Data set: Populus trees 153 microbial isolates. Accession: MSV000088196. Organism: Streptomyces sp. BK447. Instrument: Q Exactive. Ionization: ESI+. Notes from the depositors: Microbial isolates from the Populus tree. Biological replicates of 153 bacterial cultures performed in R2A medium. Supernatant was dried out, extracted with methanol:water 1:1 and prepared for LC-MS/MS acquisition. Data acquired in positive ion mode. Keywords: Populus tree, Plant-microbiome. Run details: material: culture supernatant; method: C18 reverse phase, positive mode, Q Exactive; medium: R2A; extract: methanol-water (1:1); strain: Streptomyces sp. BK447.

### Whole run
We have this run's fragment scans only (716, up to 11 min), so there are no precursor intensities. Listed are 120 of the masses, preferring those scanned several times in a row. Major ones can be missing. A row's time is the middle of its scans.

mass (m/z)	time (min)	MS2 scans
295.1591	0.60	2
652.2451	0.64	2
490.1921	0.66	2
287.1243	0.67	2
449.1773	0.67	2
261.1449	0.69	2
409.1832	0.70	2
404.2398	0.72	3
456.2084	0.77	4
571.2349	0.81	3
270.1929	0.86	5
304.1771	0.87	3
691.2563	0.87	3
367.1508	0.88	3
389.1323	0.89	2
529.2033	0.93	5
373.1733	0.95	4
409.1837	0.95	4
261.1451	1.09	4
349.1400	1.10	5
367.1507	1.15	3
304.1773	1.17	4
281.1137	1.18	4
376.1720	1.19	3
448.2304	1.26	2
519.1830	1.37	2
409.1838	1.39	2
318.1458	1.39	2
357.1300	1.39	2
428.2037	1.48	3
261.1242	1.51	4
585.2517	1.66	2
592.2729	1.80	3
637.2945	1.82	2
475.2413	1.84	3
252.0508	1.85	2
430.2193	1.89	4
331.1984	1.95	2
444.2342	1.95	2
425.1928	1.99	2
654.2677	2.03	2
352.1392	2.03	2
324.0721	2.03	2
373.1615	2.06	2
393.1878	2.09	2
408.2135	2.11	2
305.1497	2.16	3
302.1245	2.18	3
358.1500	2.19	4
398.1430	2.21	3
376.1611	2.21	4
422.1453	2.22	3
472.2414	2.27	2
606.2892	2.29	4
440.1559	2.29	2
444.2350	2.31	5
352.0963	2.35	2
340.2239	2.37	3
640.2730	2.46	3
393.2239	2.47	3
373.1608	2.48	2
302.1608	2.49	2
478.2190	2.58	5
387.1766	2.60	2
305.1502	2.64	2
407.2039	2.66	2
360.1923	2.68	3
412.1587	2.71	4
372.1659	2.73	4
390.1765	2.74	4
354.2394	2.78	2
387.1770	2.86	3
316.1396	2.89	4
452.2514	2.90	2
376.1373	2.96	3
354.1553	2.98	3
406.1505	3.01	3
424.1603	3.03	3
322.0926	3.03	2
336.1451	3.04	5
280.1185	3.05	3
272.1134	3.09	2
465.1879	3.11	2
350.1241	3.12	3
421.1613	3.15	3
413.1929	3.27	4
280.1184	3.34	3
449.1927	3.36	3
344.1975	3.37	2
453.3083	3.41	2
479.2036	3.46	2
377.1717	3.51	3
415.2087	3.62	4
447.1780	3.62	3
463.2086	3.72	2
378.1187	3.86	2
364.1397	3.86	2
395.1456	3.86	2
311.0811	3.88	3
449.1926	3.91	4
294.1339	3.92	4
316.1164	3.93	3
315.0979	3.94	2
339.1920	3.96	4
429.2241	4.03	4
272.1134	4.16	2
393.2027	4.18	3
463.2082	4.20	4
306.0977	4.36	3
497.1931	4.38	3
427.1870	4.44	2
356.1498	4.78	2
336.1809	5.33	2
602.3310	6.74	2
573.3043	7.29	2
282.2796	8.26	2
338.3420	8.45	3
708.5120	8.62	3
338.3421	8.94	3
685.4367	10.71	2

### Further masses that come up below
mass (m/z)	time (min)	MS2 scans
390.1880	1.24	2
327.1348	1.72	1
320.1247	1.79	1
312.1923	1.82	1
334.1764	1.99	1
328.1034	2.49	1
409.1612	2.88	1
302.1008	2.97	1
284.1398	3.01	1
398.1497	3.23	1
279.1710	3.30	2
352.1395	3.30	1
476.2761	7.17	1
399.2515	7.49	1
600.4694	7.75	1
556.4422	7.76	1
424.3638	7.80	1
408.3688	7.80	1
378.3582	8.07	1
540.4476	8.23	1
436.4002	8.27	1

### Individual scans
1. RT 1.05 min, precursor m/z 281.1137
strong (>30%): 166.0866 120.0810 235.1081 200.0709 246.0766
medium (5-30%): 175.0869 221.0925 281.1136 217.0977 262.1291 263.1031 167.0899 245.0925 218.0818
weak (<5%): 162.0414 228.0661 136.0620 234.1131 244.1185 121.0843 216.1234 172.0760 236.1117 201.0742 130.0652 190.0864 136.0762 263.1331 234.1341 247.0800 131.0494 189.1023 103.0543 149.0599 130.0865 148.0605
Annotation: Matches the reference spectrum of Asp-Phe. Formula C13H16N2O5, ion [M+H]+, structure NC(CC(=O)O)C(=O)NC(Cc1ccccc1)C(=O)O.
Annotated peaks: 103.0543 = C8H7+; 130.0652 = C9H8N+; 131.0494 = C9H7O+; 149.0599 = C9H9O2+ (piece *C(Cc1ccccc1)C(=O)O); 166.0866 = C9H12NO2+ (piece *NC(Cc1ccccc1)C(=O)O); 172.0760 = C11H10NO+; 175.0869 = C10H11N2O+; 189.1023 = C11H13N2O+ (loss of C2H4O4); 190.0864 = C11H12NO2+ (loss of C2H5NO3); 200.0709 = C12H10NO2+; 217.0977 = C12H13N2O2+ (loss of CH2O2 + H2O); 218.0818 = C12H12NO3+ (loss of CH5NO2); 221.0925 = C11H13N2O3+ (piece *C(N)C(=O)NC(Cc1ccccc1)C(=O)O); 228.0661 = C13H10NO3+ (loss of 2 H2O + NH3); 235.1081 = C12H15N2O3+ (loss of CH2O2); 245.0925 = C13H13N2O3+ (loss of 2 H2O); 246.0766 = C13H12NO4+ (loss of H2O + NH3); 263.1031 = C13H15N2O4+ (loss of H2O); 281.1136 = C13H17N2O5+ (precursor)

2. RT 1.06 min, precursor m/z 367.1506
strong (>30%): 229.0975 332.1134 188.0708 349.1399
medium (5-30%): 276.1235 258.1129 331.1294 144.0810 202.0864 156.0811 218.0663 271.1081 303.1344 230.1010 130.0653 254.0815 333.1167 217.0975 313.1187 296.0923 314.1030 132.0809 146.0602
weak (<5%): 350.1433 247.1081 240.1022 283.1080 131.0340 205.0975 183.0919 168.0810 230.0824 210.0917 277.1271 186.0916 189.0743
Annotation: [M+H]+ of C17H22N2O7; probably 1-beta-D-Glucopyranosyl-L-tryptophan, NC(Cc1cn(C2OC(CO)C(O)C(O)C2O)c2ccccc12)C(=O)O or a near isomer.
Annotated peaks: 130.0653 = C9H8N+; 132.0809 = C9H10N+; 144.0810 = C10H10N+; 146.0602 = C9H8NO+; 156.0811 = C11H10N+; 188.0708 = C11H10NO2+; 202.0864 = C12H12NO2+; 217.0975 = C12H13N2O2+; 218.0663 = C8H12NO6+; 229.0975 = C13H13N2O2+; 240.1022 = C15H14NO2+; 247.1081 = C13H15N2O3+; 254.0815 = C15H12NO3+; 258.1129 = C15H16NO3+; 271.1081 = C15H15N2O3+; 276.1235 = C15H18NO4+ (loss of C2H5NO3); 296.0923 = C17H14NO4+; 303.1344 = C16H19N2O4+ (loss of CH2O2 + H2O); 313.1187 = C17H17N2O4+ (loss of 3 H2O); 314.1030 = C17H16NO5+ (loss of 2 H2O + NH3); 331.1294 = C17H19N2O5+ (loss of 2 H2O); 332.1134 = C17H18NO6+ (loss of H2O + NH3); 349.1399 = C17H21N2O6+ (loss of H2O)

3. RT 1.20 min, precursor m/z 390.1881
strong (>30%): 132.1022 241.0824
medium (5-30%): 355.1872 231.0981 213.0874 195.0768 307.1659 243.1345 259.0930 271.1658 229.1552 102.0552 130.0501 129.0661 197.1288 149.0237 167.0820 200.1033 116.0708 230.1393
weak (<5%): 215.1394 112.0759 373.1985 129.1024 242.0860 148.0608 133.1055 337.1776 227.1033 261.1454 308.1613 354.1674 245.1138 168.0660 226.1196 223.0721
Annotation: Tentatively Glu-Ile-Glu, CCC(C)C(NC(=O)C(N)CCC(=O)O)C(=O)NC(CCC(=O)O)C(=O)O or a related isomer (C16H27N3O8, [M+H]+).
Annotated peaks: 102.0552 = C4H8NO2+; 112.0759 = C6H10NO+; 116.0708 = C5H10NO2+; 129.0661 = C5H9N2O2+; 129.1024 = C6H13N2O+; 130.0501 = C5H8NO3+; 132.1022 = C6H14NO2+; 149.0237 = C8H5O3+; 167.0820 = C8H11N2O2+; 195.0768 = C9H11N2O3+; 197.1288 = C10H17N2O2+; 200.1033 = C8H14N3O3+; 213.0874 = C9H13N2O4+; 215.1394 = C10H19N2O3+; 229.1552 = C11H21N2O3+; 230.1393 = C11H20NO4+; 231.0981 = C9H15N2O5+; 241.0824 = C10H13N2O5+; 243.1345 = C11H19N2O4+; 259.0930 = C10H15N2O6+; 271.1658 = C13H23N2O4+

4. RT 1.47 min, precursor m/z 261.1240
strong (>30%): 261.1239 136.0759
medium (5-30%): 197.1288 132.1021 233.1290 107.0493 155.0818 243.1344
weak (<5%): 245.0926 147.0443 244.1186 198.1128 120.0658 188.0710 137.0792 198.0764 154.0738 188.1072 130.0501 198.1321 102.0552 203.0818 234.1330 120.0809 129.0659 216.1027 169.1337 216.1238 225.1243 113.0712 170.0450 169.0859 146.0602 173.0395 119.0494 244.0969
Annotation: [M+H]+ of C14H16N2O3: cyclo(tyrosyl-prolyl), O=C1NC(Cc2ccc(O)cc2)C(=O)N2CCCC12, or an isomer much like it.
Annotated peaks: 107.0493 = C7H7O+; 130.0501 = C5H8NO3+; 136.0759 = C8H10NO+; 147.0443 = C9H7O2+; 155.0818 = C7H11N2O2+; 188.0710 = C11H10NO2+ (loss of C3H7NO); 188.1072 = C12H14NO+ (loss of C2H3NO2); 233.1290 = C13H17N2O2+ (loss of CO); 245.0926 = C13H13N2O3+ (loss of CH4); 261.1239 = C14H17N2O3+ (precursor)
Structure candidates for C14H16N2O3 [M+H]+, most likely first: cyclo(tyrosyl-prolyl), O=C1NC(Cc2ccc(O)cc2)C(=O)N2CCCC12 0.50; other 0.50

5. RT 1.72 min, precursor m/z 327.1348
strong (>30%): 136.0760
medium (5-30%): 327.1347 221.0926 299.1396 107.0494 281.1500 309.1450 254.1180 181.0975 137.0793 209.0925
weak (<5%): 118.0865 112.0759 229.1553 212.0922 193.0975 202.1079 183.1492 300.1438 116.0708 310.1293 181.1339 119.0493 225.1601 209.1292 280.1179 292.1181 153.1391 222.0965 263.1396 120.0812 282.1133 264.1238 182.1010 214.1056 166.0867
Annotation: Tentatively O=C1NC(Cc2ccc(O)cc2)C(=O)NC1Cc1ccc(O)cc1 or a related isomer (C18H18N2O4, [M+H]+).
Annotated peaks: 107.0494 = C7H7O+; 112.0759 = C6H10NO+; 118.0865 = C5H12NO2+; 136.0760 = C8H10NO+; 181.0975 = C9H13N2O2+; 209.0925 = C10H13N2O3+; 221.0926 = C11H13N2O3+; 254.1180 = C16H16NO2+ (loss of C2H3NO2); 299.1396 = C17H19N2O3+ (loss of CO); 327.1347 = C18H19N2O4+ (precursor)

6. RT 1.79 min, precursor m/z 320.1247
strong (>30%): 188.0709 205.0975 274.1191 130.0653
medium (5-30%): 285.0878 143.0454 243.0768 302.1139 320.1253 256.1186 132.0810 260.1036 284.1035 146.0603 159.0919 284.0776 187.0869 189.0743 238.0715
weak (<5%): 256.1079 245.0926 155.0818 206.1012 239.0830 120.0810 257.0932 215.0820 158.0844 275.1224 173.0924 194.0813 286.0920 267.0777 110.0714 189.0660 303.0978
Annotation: Tentatively aspartyltryptophan, NC(CC(=O)O)C(=O)NC(Cc1c[nH]c2ccccc12)C(=O)O or a related isomer (C15H17N3O5, [M+H]+).
Annotated peaks: 130.0653 = C9H8N+; 132.0810 = C9H10N+; 143.0454 = C5H7N2O3+; 146.0603 = C9H8NO+; 155.0818 = C7H11N2O2+; 159.0919 = C10H11N2+; 187.0869 = C11H11N2O+; 188.0709 = C11H10NO2+; 205.0975 = C11H13N2O2+; 238.0715 = C11H12NO5+ (loss of C4H6N2); 243.0768 = C13H11N2O3+ (loss of C2H7NO2); 245.0926 = C13H13N2O3+ (loss of C2H5NO2); 256.1079 = C14H14N3O2+ (loss of CH2O2 + H2O); 260.1036 = C13H14N3O3+ (loss of C2H4O2); 274.1191 = C14H16N3O3+ (loss of CH2O2); 284.1035 = C15H14N3O3+ (loss of 2 H2O); 285.0878 = C15H13N2O4+ (loss of H2O + NH3); 302.1139 = C15H16N3O4+ (loss of H2O); 320.1253 = C15H18N3O5+ (precursor)

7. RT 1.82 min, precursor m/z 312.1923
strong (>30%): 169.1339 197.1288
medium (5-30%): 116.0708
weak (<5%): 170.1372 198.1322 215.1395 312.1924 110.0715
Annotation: Tentatively Pro-Val-Pro, CC(C)C(NC(=O)C1CCCN1)C(=O)N1CCCC1C(=O)O or a related isomer (C15H25N3O4, [M+H]+).
Annotated peaks: 116.0708 = C5H10NO2+; 169.1339 = C9H17N2O+; 197.1288 = C10H17N2O2+; 312.1924 = C15H26N3O4+ (precursor)
Structure candidates for C15H25N3O4 [M+H]+, most likely first: Pro-Val-Pro, CC(C)C(NC(=O)C1CCCN1)C(=O)N1CCCC1C(=O)O 0.30; Val-pro-pro, CC(C)C(N)C(=O)N1CCCC1C(=O)N1CCCC1C(=O)O 0.11; other 0.59

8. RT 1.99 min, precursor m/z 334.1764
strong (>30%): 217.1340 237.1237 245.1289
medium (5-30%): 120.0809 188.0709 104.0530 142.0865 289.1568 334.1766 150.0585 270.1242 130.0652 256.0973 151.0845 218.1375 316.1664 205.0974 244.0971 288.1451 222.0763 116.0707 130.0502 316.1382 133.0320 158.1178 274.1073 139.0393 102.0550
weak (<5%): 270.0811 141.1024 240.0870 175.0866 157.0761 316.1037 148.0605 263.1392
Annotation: Tentatively Pro-Phe-Ala, CC(NC(=O)C(Cc1ccccc1)NC(=O)C1CCCN1)C(=O)O or a related isomer (C17H23N3O4, [M+H]+).
Annotated peaks: 102.0550 = C4H8NO2+; 116.0707 = C5H10NO2+; 130.0502 = C5H8NO3+; 130.0652 = C9H8N+; 139.0393 = C7H7O3+; 141.1024 = C7H13N2O+; 142.0865 = C7H12NO2+; 148.0605 = C5H10NO4+; 157.0761 = C10H9N2+; 158.1178 = C8H16NO2+; 175.0866 = C10H11N2O+; 188.0709 = C11H10NO2+; 205.0974 = C11H13N2O2+; 217.1340 = C13H17N2O+; 222.0763 = C11H12NO4+; 237.1237 = C12H17N2O3+ (loss of C5H7NO); 244.0971 = C14H14NO3+ (loss of C3H10N2O); 245.1289 = C14H17N2O2+ (loss of C3H7NO2); 256.0973 = C15H14NO3+; 270.1242 = C15H16N3O2+; 274.1073 = C15H16NO4+ (loss of C2H8N2); 316.1664 = C17H22N3O3+ (loss of H2O); 334.1766 = C17H24N3O4+ (precursor)
Structure candidates for C17H23N3O4 [M+H]+, most likely first: Pro-Phe-Ala, CC(NC(=O)C(Cc1ccccc1)NC(=O)C1CCCN1)C(=O)O 0.22; other 0.78

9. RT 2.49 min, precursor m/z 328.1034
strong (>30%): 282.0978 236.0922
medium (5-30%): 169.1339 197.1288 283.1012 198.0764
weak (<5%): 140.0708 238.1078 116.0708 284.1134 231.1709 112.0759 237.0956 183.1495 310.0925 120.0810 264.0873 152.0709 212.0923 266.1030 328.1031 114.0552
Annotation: [M+H]+ of C14H17NO8; best candidate, uncertain: O=C(O)CCC(NC(Cc1ccc(O)c(O)c1)C(=O)O)C(=O)O. Class: Carboxylic acids and derivatives.
Annotated peaks: 140.0708 = C7H10NO2+; 198.0764 = C9H12NO4+; 236.0922 = C12H14NO4+ (loss of C2H4O4); 282.0978 = C13H16NO6+ (loss of CH2O2); 328.1031 = C14H18NO8+ (precursor)
Structure candidates for C14H17NO8 [M+H]+, most likely first: O=C(O)CCC(NC(Cc1ccc(O)c(O)c1)C(=O)O)C(=O)O 0.51; other 0.49

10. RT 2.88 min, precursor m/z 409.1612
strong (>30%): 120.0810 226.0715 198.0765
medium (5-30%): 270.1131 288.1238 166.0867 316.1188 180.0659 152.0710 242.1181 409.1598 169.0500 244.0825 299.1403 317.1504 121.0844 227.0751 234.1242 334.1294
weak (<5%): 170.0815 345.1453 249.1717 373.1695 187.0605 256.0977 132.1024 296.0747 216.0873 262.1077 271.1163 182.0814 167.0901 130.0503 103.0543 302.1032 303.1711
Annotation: Tentatively O=C(O)CCCC(=O)NC(CCC(=O)O)C(=O)NC(Cc1ccccc1)C(=O)O or a related isomer (C19H24N2O8, [M+H]+). Class: Carboxylic acids and derivatives.
Annotated peaks: 152.0710 = C8H10NO2+; 166.0867 = C9H12NO2+; 169.0500 = C8H9O4+; 170.0815 = C8H12NO3+; 180.0659 = C9H10NO3+; 198.0765 = C9H12NO4+; 226.0715 = C10H12NO5+; 242.1181 = C15H16NO2+; 244.0825 = C10H14NO6+; 270.1131 = C16H16NO3+; 288.1238 = C16H18NO4+; 299.1403 = C17H19N2O3+; 316.1188 = C17H18NO5+ (loss of C2H7NO3); 317.1504 = C17H21N2O4+ (loss of C2H4O4); 334.1294 = C17H20NO6+ (loss of C2H5NO2); 345.1453 = C18H21N2O5+ (loss of CH2O2 + H2O); 409.1598 = C19H25N2O8+ (precursor)

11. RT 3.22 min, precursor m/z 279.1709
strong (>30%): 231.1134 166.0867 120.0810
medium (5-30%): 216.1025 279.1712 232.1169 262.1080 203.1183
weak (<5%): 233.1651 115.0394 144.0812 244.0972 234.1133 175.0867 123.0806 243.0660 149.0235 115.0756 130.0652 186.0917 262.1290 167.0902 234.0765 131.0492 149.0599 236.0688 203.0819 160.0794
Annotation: Tentatively H-Leu-Phe-OH, CC(C)CC(N)C(=O)NC(Cc1ccccc1)C(=O)O or a related isomer (C15H22N2O3, [M+H]+). Class: Carboxylic acids and derivatives.
Annotated peaks: 115.0394 = C5H7O3+; 166.0867 = C9H12NO2+; 203.1183 = C12H15N2O+ (loss of C3H8O2); 216.1025 = C13H14NO2+; 231.1134 = C13H15N2O2+; 233.1651 = C14H21N2O+ (loss of CH2O2); 279.1712 = C15H23N2O3+ (precursor)

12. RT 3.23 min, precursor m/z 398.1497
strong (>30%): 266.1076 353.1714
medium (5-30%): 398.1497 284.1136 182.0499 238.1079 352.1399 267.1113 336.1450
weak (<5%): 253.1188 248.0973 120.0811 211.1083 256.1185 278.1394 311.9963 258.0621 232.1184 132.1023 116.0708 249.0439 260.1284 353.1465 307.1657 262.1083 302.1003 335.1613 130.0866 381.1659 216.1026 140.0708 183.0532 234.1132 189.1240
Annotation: [M+H]+ of C16H23N5O5S; best candidate, uncertain: 2-Methylthioribosyl-trans-zeatin, CSc1nc(NCC=C(C)CO)c2ncn(C3OC(CO)C(O)C3O)c2n1. A better scan would help confirm this.
Annotated peaks: 182.0499 = C6H8N5S+; 238.1079 = C12H16NO4+; 248.0973 = C11H14N5S+; 253.1188 = C12H17N2O4+; 266.1076 = C11H16N5OS+; 284.1136 = C14H14N5O2+; 398.1497 = C16H24N5O5S+ (precursor)
Structure candidates for C16H23N5O5S [M+H]+, most likely first: 2-Methylthioribosyl-trans-zeatin, CSc1nc(NCC=C(C)CO)c2ncn(C3OC(CO)C(O)C3O)c2n1 0.64; other 0.36

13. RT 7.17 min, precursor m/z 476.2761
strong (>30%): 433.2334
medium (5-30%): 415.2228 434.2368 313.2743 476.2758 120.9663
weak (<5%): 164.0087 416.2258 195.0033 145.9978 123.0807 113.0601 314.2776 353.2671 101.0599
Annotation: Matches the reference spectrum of LPE 16:0: C21H44NO7P, ion [M+Na]+.
Annotated peaks: 145.9978 = C2H6NNaO3P+; 164.0087 = C2H8NNaO4P+; 195.0033 = C3H9NaO6P+; 313.2743 = C19H37O3+; 353.2671 = C19H38NaO4+; 415.2228 = C19H37NaO6P+ (loss of C2H7NO); 433.2334 = C19H39NaO7P+ (loss of C2H5N); 476.2758 = C21H44NNaO7P+ (precursor)

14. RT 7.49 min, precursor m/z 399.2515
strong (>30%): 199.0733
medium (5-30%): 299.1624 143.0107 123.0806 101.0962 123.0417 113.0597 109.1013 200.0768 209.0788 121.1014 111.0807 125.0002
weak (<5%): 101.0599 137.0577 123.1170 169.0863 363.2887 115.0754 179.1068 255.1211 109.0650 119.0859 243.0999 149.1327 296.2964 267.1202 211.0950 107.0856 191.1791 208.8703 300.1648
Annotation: Level 3: C18H39O7P | [M+H]+ | Tri(butoxyethyl)phosphate or isomer | CCCCOCCOP(=O)(OCCOCCCC)OCCOCCCC.
Annotated peaks: 125.0002 = C2H6O4P+; 143.0107 = C2H8O5P+; 199.0733 = C6H16O5P+; 243.0999 = C8H20O6P+; 299.1624 = C12H28O6P+

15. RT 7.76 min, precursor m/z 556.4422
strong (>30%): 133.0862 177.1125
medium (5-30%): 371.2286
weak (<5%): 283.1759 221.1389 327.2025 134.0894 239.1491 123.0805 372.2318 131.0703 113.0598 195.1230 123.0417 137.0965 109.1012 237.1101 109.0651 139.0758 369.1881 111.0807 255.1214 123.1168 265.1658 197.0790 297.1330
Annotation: Tentatively Octaethylene glycol monododecyl ether, CCCCCCCCCCCCOCCOCCOCCOCCOCCOCCOCCOCCO or a related isomer (C28H58O9, [M+NH4]+). Class: Organooxygen compounds.
Annotated peaks: 133.0862 = C6H13O3+; 177.1125 = C8H17O4+; 221.1389 = C10H21O5+; 283.1759 = C12H27O7+; 371.2286 = C16H35O9+

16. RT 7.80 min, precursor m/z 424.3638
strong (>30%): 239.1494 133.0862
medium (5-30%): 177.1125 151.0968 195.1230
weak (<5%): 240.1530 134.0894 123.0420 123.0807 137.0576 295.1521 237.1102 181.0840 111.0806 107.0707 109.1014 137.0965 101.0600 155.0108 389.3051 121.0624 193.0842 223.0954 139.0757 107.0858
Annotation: [M+NH4]+ of C22H46O6; probably Laureth-5, CCCCCCCCCCCCOCCOCCOCCOCCOCCO or a near isomer. Class: Organooxygen compounds.
Annotated peaks: 151.0968 = C6H15O4+; 195.1230 = C8H19O5+; 239.1494 = C10H23O6+
Structure candidates for C22H46O6 [M+NH4]+, most likely first: Laureth-5, CCCCCCCCCCCCOCCOCCOCCOCCOCCO 0.44; CCCCCCCCCCC(C)OCCOCCOCCOCCOCCO 0.17; CCCCCCCCCC(CC)OCCOCCOCCOCCOCCO 0.04; CCCCCCCC(CCCC)OCCOCCOCCOCCOCCO 0.03; other 0.32

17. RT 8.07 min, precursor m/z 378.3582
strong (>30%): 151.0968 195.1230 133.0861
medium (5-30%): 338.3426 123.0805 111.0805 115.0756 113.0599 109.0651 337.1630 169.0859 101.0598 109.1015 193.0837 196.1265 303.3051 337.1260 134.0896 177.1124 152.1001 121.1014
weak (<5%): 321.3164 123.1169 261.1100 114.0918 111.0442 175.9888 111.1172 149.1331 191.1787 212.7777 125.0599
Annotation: Tentatively 2-[2-(2-pentadecoxyethoxy)ethoxy]ethanol, CCCCCCCCCCCCCCCOCCOCCOCCO or a related isomer (C21H44O4, [M+NH4]+).
Annotated peaks: 101.0598 = C5H9O2+; 109.0651 = C7H9O+; 109.1015 = C8H13+; 111.0805 = C7H11O+; 113.0599 = C6H9O2+; 115.0756 = C6H11O2+; 121.1014 = C9H13+; 123.0805 = C8H11O+; 123.1169 = C9H15+; 151.0968 = C6H15O4+

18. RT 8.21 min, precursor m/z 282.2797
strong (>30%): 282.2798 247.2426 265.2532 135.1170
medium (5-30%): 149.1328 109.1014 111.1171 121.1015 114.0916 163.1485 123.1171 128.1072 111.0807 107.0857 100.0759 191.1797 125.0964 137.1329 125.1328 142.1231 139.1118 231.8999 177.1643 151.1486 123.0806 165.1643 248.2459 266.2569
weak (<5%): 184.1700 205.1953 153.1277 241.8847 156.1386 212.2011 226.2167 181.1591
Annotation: A weak lead: FA 18:1 amide, C18H35NO, [M+H]+.
Annotated peaks: 100.0759 = C5H10NO+; 107.0857 = C8H11+; 109.1014 = C8H13+; 111.0807 = C7H11O+; 111.1171 = C8H15+; 114.0916 = C6H12NO+; 121.1015 = C9H13+; 123.0806 = C8H11O+; 123.1171 = C9H15+; 125.0964 = C8H13O+; 125.1328 = C9H17+; 128.1072 = C7H14NO+; 135.1170 = C10H15+; 137.1329 = C10H17+; 139.1118 = C9H15O+; 142.1231 = C8H16NO+; 149.1328 = C11H17+; 151.1486 = C11H19+; 153.1277 = C10H17O+; 156.1386 = C9H18NO+; 165.1643 = C12H21+; 181.1591 = C12H21O+; 184.1700 = C11H22NO+ (loss of C7H14); 205.1953 = C15H25+; 212.2011 = C13H26NO+ (loss of C5H10); 226.2167 = C14H28NO+ (loss of C4H8); 247.2426 = C18H31+ (loss of H2O + NH3); 265.2532 = C18H33O+ (loss of NH3); 282.2798 = C18H36NO+ (precursor)

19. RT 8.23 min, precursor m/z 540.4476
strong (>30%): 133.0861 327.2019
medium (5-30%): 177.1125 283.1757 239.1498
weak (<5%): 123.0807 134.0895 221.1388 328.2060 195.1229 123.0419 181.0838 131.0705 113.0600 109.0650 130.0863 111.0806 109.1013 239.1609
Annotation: Tentatively CCCCCCCCCCCCCCOCCOCCOCCOCCOCCOCCOCCO or a related isomer (C28H58O8, [M+NH4]+).
Annotated peaks: 239.1498 = C10H23O6+; 283.1757 = C12H27O7+; 327.2019 = C14H31O8+

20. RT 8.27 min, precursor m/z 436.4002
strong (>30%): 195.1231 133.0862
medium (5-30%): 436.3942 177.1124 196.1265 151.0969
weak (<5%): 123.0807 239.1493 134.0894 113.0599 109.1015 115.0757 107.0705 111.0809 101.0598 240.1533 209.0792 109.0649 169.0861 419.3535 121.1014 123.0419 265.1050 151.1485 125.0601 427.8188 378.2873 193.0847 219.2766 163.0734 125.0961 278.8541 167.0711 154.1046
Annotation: Tentatively 2-[2-[2-(2-hexadecoxyethoxy)ethoxy]ethoxy]ethanol, CCCCCCCCCCCCCCCCOCCOCCOCCOCCO or a related isomer (C24H50O5, [M+NH4]+).
Annotated peaks: 123.0807 = C8H11O+; 151.0969 = C6H15O4+; 195.1231 = C8H19O5+

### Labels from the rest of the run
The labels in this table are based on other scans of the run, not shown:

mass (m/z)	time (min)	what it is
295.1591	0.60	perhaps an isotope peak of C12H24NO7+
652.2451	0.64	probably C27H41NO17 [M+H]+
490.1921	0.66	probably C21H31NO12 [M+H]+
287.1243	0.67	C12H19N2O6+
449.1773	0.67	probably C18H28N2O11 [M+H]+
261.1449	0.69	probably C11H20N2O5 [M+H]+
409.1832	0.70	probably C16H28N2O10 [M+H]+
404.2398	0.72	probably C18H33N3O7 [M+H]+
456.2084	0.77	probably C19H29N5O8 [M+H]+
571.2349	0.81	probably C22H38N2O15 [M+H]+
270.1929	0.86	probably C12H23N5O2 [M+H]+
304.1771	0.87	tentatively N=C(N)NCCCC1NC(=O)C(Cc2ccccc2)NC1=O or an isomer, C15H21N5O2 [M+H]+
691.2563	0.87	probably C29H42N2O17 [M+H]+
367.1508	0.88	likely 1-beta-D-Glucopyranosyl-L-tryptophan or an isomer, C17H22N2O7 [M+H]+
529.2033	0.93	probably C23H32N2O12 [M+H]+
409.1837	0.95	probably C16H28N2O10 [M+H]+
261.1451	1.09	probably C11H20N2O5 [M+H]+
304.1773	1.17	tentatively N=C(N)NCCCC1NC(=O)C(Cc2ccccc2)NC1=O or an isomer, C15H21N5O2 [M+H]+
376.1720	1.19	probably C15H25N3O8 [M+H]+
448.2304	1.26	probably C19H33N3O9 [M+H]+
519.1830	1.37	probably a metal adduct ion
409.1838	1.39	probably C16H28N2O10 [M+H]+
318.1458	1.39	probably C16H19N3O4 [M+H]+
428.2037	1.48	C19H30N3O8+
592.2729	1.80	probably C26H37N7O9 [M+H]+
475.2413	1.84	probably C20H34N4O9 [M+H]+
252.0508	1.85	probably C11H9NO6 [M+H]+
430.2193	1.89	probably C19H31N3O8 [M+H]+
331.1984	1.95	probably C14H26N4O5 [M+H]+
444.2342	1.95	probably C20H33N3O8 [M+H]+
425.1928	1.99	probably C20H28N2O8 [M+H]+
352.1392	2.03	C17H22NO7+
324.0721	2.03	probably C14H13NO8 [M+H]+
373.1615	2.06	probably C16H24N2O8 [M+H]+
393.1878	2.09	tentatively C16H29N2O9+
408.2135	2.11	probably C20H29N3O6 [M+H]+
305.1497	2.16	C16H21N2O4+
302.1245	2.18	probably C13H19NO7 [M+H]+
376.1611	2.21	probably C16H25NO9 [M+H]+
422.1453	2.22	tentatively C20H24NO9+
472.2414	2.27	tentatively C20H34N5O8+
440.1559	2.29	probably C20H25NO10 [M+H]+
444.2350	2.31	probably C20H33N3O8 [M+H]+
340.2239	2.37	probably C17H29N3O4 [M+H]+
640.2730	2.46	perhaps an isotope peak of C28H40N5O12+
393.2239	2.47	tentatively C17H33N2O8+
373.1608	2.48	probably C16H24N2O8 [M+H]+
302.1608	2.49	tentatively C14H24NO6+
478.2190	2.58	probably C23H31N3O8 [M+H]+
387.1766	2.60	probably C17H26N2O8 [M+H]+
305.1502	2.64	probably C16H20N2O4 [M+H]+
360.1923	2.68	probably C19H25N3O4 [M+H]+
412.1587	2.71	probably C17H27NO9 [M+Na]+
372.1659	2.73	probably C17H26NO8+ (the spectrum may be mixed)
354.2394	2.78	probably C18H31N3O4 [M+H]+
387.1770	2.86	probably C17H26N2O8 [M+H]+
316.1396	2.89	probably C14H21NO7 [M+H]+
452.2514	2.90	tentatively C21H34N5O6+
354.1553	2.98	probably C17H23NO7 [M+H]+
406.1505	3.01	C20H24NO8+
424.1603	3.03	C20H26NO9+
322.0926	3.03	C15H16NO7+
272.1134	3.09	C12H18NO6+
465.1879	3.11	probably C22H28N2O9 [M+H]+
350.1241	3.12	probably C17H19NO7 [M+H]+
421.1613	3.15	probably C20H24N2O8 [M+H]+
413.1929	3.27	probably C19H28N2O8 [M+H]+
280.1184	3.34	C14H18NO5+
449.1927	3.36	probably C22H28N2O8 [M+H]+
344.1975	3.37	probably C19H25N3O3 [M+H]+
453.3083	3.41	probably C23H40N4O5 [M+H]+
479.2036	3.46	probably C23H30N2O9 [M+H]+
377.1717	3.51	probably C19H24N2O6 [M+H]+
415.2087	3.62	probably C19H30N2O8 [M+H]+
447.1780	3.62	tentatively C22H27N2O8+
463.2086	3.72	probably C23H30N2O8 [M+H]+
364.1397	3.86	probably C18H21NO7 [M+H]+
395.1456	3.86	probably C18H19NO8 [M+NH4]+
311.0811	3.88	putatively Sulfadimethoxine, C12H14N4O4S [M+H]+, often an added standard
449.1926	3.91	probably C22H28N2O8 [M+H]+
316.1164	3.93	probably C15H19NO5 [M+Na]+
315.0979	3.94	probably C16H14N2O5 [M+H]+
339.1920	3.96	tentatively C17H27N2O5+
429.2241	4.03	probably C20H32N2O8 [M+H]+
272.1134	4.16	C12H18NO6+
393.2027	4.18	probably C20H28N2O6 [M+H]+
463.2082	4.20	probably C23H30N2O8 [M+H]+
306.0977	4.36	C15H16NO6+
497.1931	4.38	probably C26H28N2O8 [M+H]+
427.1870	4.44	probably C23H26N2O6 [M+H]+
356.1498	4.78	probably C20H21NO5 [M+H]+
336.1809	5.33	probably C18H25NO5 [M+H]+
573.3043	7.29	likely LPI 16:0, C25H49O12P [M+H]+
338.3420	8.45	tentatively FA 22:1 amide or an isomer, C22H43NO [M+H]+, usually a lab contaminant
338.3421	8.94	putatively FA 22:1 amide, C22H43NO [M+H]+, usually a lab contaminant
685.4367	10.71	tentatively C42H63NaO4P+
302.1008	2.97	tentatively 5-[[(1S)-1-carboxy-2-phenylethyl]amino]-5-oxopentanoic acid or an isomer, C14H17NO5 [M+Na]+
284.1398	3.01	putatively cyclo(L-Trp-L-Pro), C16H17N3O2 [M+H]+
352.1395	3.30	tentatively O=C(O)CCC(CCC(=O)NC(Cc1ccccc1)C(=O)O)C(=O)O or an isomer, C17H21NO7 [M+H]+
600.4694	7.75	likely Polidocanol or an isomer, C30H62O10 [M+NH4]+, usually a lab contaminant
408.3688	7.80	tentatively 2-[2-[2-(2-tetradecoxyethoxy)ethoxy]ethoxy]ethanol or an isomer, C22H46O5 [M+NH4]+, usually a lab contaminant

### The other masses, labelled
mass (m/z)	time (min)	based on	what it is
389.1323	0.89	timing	probably [M+Na]+ of the molecule that gives 367.1508 (likely 1-beta-D-Glucopyranosyl-L-tryptophan or an isomer)
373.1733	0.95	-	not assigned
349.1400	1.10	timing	probably [M+H-H2O]+ of the molecule that gives 367.1507 (likely 1-beta-D-Glucopyranosyl-L-tryptophan or an isomer)
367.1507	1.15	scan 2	likely 1-beta-D-Glucopyranosyl-L-tryptophan or an isomer, C17H22N2O7 [M+H]+
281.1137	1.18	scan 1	putatively Asp-Phe, C13H16N2O5 [M+H]+
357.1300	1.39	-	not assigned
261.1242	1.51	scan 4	cyclo(tyrosyl-prolyl) or an isomer, C14H16N2O3 [M+H]+
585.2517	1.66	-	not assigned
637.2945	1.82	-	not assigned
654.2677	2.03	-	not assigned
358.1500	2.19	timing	probably [M+H-H2O]+ of the molecule that gives 376.1611 (C16H25NO9)
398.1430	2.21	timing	probably [M+Na]+ of the molecule that gives 376.1611 (C16H25NO9)
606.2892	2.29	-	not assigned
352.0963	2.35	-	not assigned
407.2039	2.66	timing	probably [M+NH4]+ of the molecule that gives 412.1587 (C17H27NO9)
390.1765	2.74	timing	probably [M+H]+ of the molecule that gives 412.1587 (C17H27NO9)
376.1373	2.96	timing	probably [M+Na]+ of the molecule that gives 354.1553 (C17H23NO7)
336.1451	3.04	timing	probably [M+H-H2O]+ of the molecule that gives 354.1553 (C17H23NO7)
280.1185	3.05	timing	probably [M+H]+ of the molecule that gives 302.1008 (C14H17NO5)
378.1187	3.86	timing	probably [M+H]+ of the molecule that gives 395.1456 (C18H19NO8)
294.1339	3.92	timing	probably [M+H]+ of the molecule that gives 316.1164 (C15H19NO5)
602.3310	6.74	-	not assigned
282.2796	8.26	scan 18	tentatively FA 18:1 amide, C18H35NO [M+H]+, usually a lab contaminant
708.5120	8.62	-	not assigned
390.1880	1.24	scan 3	tentatively Glu-Ile-Glu or an isomer, C16H27N3O8 [M+H]+
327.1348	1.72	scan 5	tentatively O=C1NC(Cc2ccc(O)cc2)C(=O)NC1Cc1ccc(O)cc1 or an isomer, C18H18N2O4 [M+H]+
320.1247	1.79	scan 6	tentatively aspartyltryptophan or an isomer, C15H17N3O5 [M+H]+
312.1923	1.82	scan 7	tentatively Pro-Val-Pro or an isomer, C15H25N3O4 [M+H]+
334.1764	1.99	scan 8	tentatively Pro-Phe-Ala or an isomer, C17H23N3O4 [M+H]+
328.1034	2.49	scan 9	tentatively O=C(O)CCC(NC(Cc1ccc(O)c(O)c1)C(=O)O)C(=O)O, C14H17NO8 [M+H]+
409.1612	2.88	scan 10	tentatively O=C(O)CCCC(=O)NC(CCC(=O)O)C(=O)NC(Cc1ccccc1)C(=O)O or an isomer, C19H24N2O8 [M+H]+
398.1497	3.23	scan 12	tentatively 2-Methylthioribosyl-trans-zeatin, C16H23N5O5S [M+H]+
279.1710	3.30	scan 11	tentatively H-Leu-Phe-OH or an isomer, C15H22N2O3 [M+H]+
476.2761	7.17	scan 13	putatively LPE 16:0, C21H44NO7P [M+Na]+
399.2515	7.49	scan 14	tentatively Tri(butoxyethyl)phosphate or an isomer, C18H39O7P [M+H]+, usually a lab contaminant
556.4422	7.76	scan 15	tentatively Octaethylene glycol monododecyl ether or an isomer, C28H58O9 [M+NH4]+, usually a lab contaminant
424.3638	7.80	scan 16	likely Laureth-5 or an isomer, C22H46O6 [M+NH4]+, usually a lab contaminant
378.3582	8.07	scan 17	tentatively 2-[2-(2-pentadecoxyethoxy)ethoxy]ethanol or an isomer, C21H44O4 [M+NH4]+, usually a lab contaminant
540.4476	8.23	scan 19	tentatively CCCCCCCCCCCCCCOCCOCCOCCOCCOCCOCCOCCO or an isomer, C28H58O8 [M+NH4]+, usually a lab contaminant
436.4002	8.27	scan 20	tentatively 2-[2-[2-(2-hexadecoxyethoxy)ethoxy]ethoxy]ethanol or an isomer, C24H50O5 [M+NH4]+, usually a lab contaminant

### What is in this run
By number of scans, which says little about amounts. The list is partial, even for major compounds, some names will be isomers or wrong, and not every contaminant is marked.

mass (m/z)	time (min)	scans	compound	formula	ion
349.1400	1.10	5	likely 1-beta-D-Glucopyranosyl-L-tryptophan or an isomer	C17H22N2O7	probably [M+H-H2O]+
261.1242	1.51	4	cyclo(tyrosyl-prolyl) or an isomer	C14H16N2O3	[M+H]+
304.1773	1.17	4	tentatively N=C(N)NCCCC1NC(=O)C(Cc2ccccc2)NC1=O or an isomer	C15H21N5O2	[M+H]+
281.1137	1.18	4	putatively Asp-Phe	C13H16N2O5	[M+H]+
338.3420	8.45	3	tentatively FA 22:1 amide or an isomer, usually a lab contaminant	C22H43NO	[M+H]+
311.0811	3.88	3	putatively Sulfadimethoxine, often an added standard	C12H14N4O4S	[M+H]+
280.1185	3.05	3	tentatively 5-[[(1S)-1-carboxy-2-phenylethyl]amino]-5-oxopentanoic acid or an isomer	C14H17NO5	probably [M+H]+
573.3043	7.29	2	likely LPI 16:0	C25H49O12P	[M+H]+
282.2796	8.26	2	tentatively FA 18:1 amide, usually a lab contaminant	C18H35NO	[M+H]+
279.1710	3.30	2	tentatively H-Leu-Phe-OH or an isomer	C15H22N2O3	[M+H]+
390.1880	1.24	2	tentatively Glu-Ile-Glu or an isomer	C16H27N3O8	[M+H]+
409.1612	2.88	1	tentatively O=C(O)CCCC(=O)NC(CCC(=O)O)C(=O)NC(Cc1ccccc1)C(=O)O or an isomer	C19H24N2O8	[M+H]+
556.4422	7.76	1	tentatively Octaethylene glycol monododecyl ether or an isomer, usually a lab contaminant	C28H58O9	[M+NH4]+
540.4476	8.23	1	tentatively CCCCCCCCCCCCCCOCCOCCOCCOCCOCCOCCOCCO or an isomer, usually a lab contaminant	C28H58O8	[M+NH4]+
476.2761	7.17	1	putatively LPE 16:0	C21H44NO7P	[M+Na]+
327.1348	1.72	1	tentatively O=C1NC(Cc2ccc(O)cc2)C(=O)NC1Cc1ccc(O)cc1 or an isomer	C18H18N2O4	[M+H]+
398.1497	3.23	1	tentatively 2-Methylthioribosyl-trans-zeatin	C16H23N5O5S	[M+H]+
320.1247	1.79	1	tentatively aspartyltryptophan or an isomer	C15H17N3O5	[M+H]+
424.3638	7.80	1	likely Laureth-5 or an isomer, usually a lab contaminant	C22H46O6	[M+NH4]+
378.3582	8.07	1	tentatively 2-[2-(2-pentadecoxyethoxy)ethoxy]ethanol or an isomer, usually a lab contaminant	C21H44O4	[M+NH4]+
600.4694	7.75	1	likely Polidocanol or an isomer, usually a lab contaminant	C30H62O10	[M+NH4]+
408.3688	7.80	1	tentatively 2-[2-[2-(2-tetradecoxyethoxy)ethoxy]ethoxy]ethanol or an isomer, usually a lab contaminant	C22H46O5	[M+NH4]+
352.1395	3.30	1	tentatively O=C(O)CCC(CCC(=O)NC(Cc1ccccc1)C(=O)O)C(=O)O or an isomer	C17H21NO7	[M+H]+
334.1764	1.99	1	tentatively Pro-Phe-Ala or an isomer	C17H23N3O4	[M+H]+
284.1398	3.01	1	putatively cyclo(L-Trp-L-Pro)	C16H17N3O2	[M+H]+
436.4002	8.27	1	tentatively 2-[2-[2-(2-hexadecoxyethoxy)ethoxy]ethoxy]ethanol or an isomer, usually a lab contaminant	C24H50O5	[M+NH4]+
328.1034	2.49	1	tentatively O=C(O)CCC(NC(Cc1ccc(O)c(O)c1)C(=O)O)C(=O)O	C14H17NO8	[M+H]+
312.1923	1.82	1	tentatively Pro-Val-Pro or an isomer	C15H25N3O4	[M+H]+
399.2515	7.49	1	tentatively Tri(butoxyethyl)phosphate or an isomer, usually a lab contaminant	C18H39O7P	[M+H]+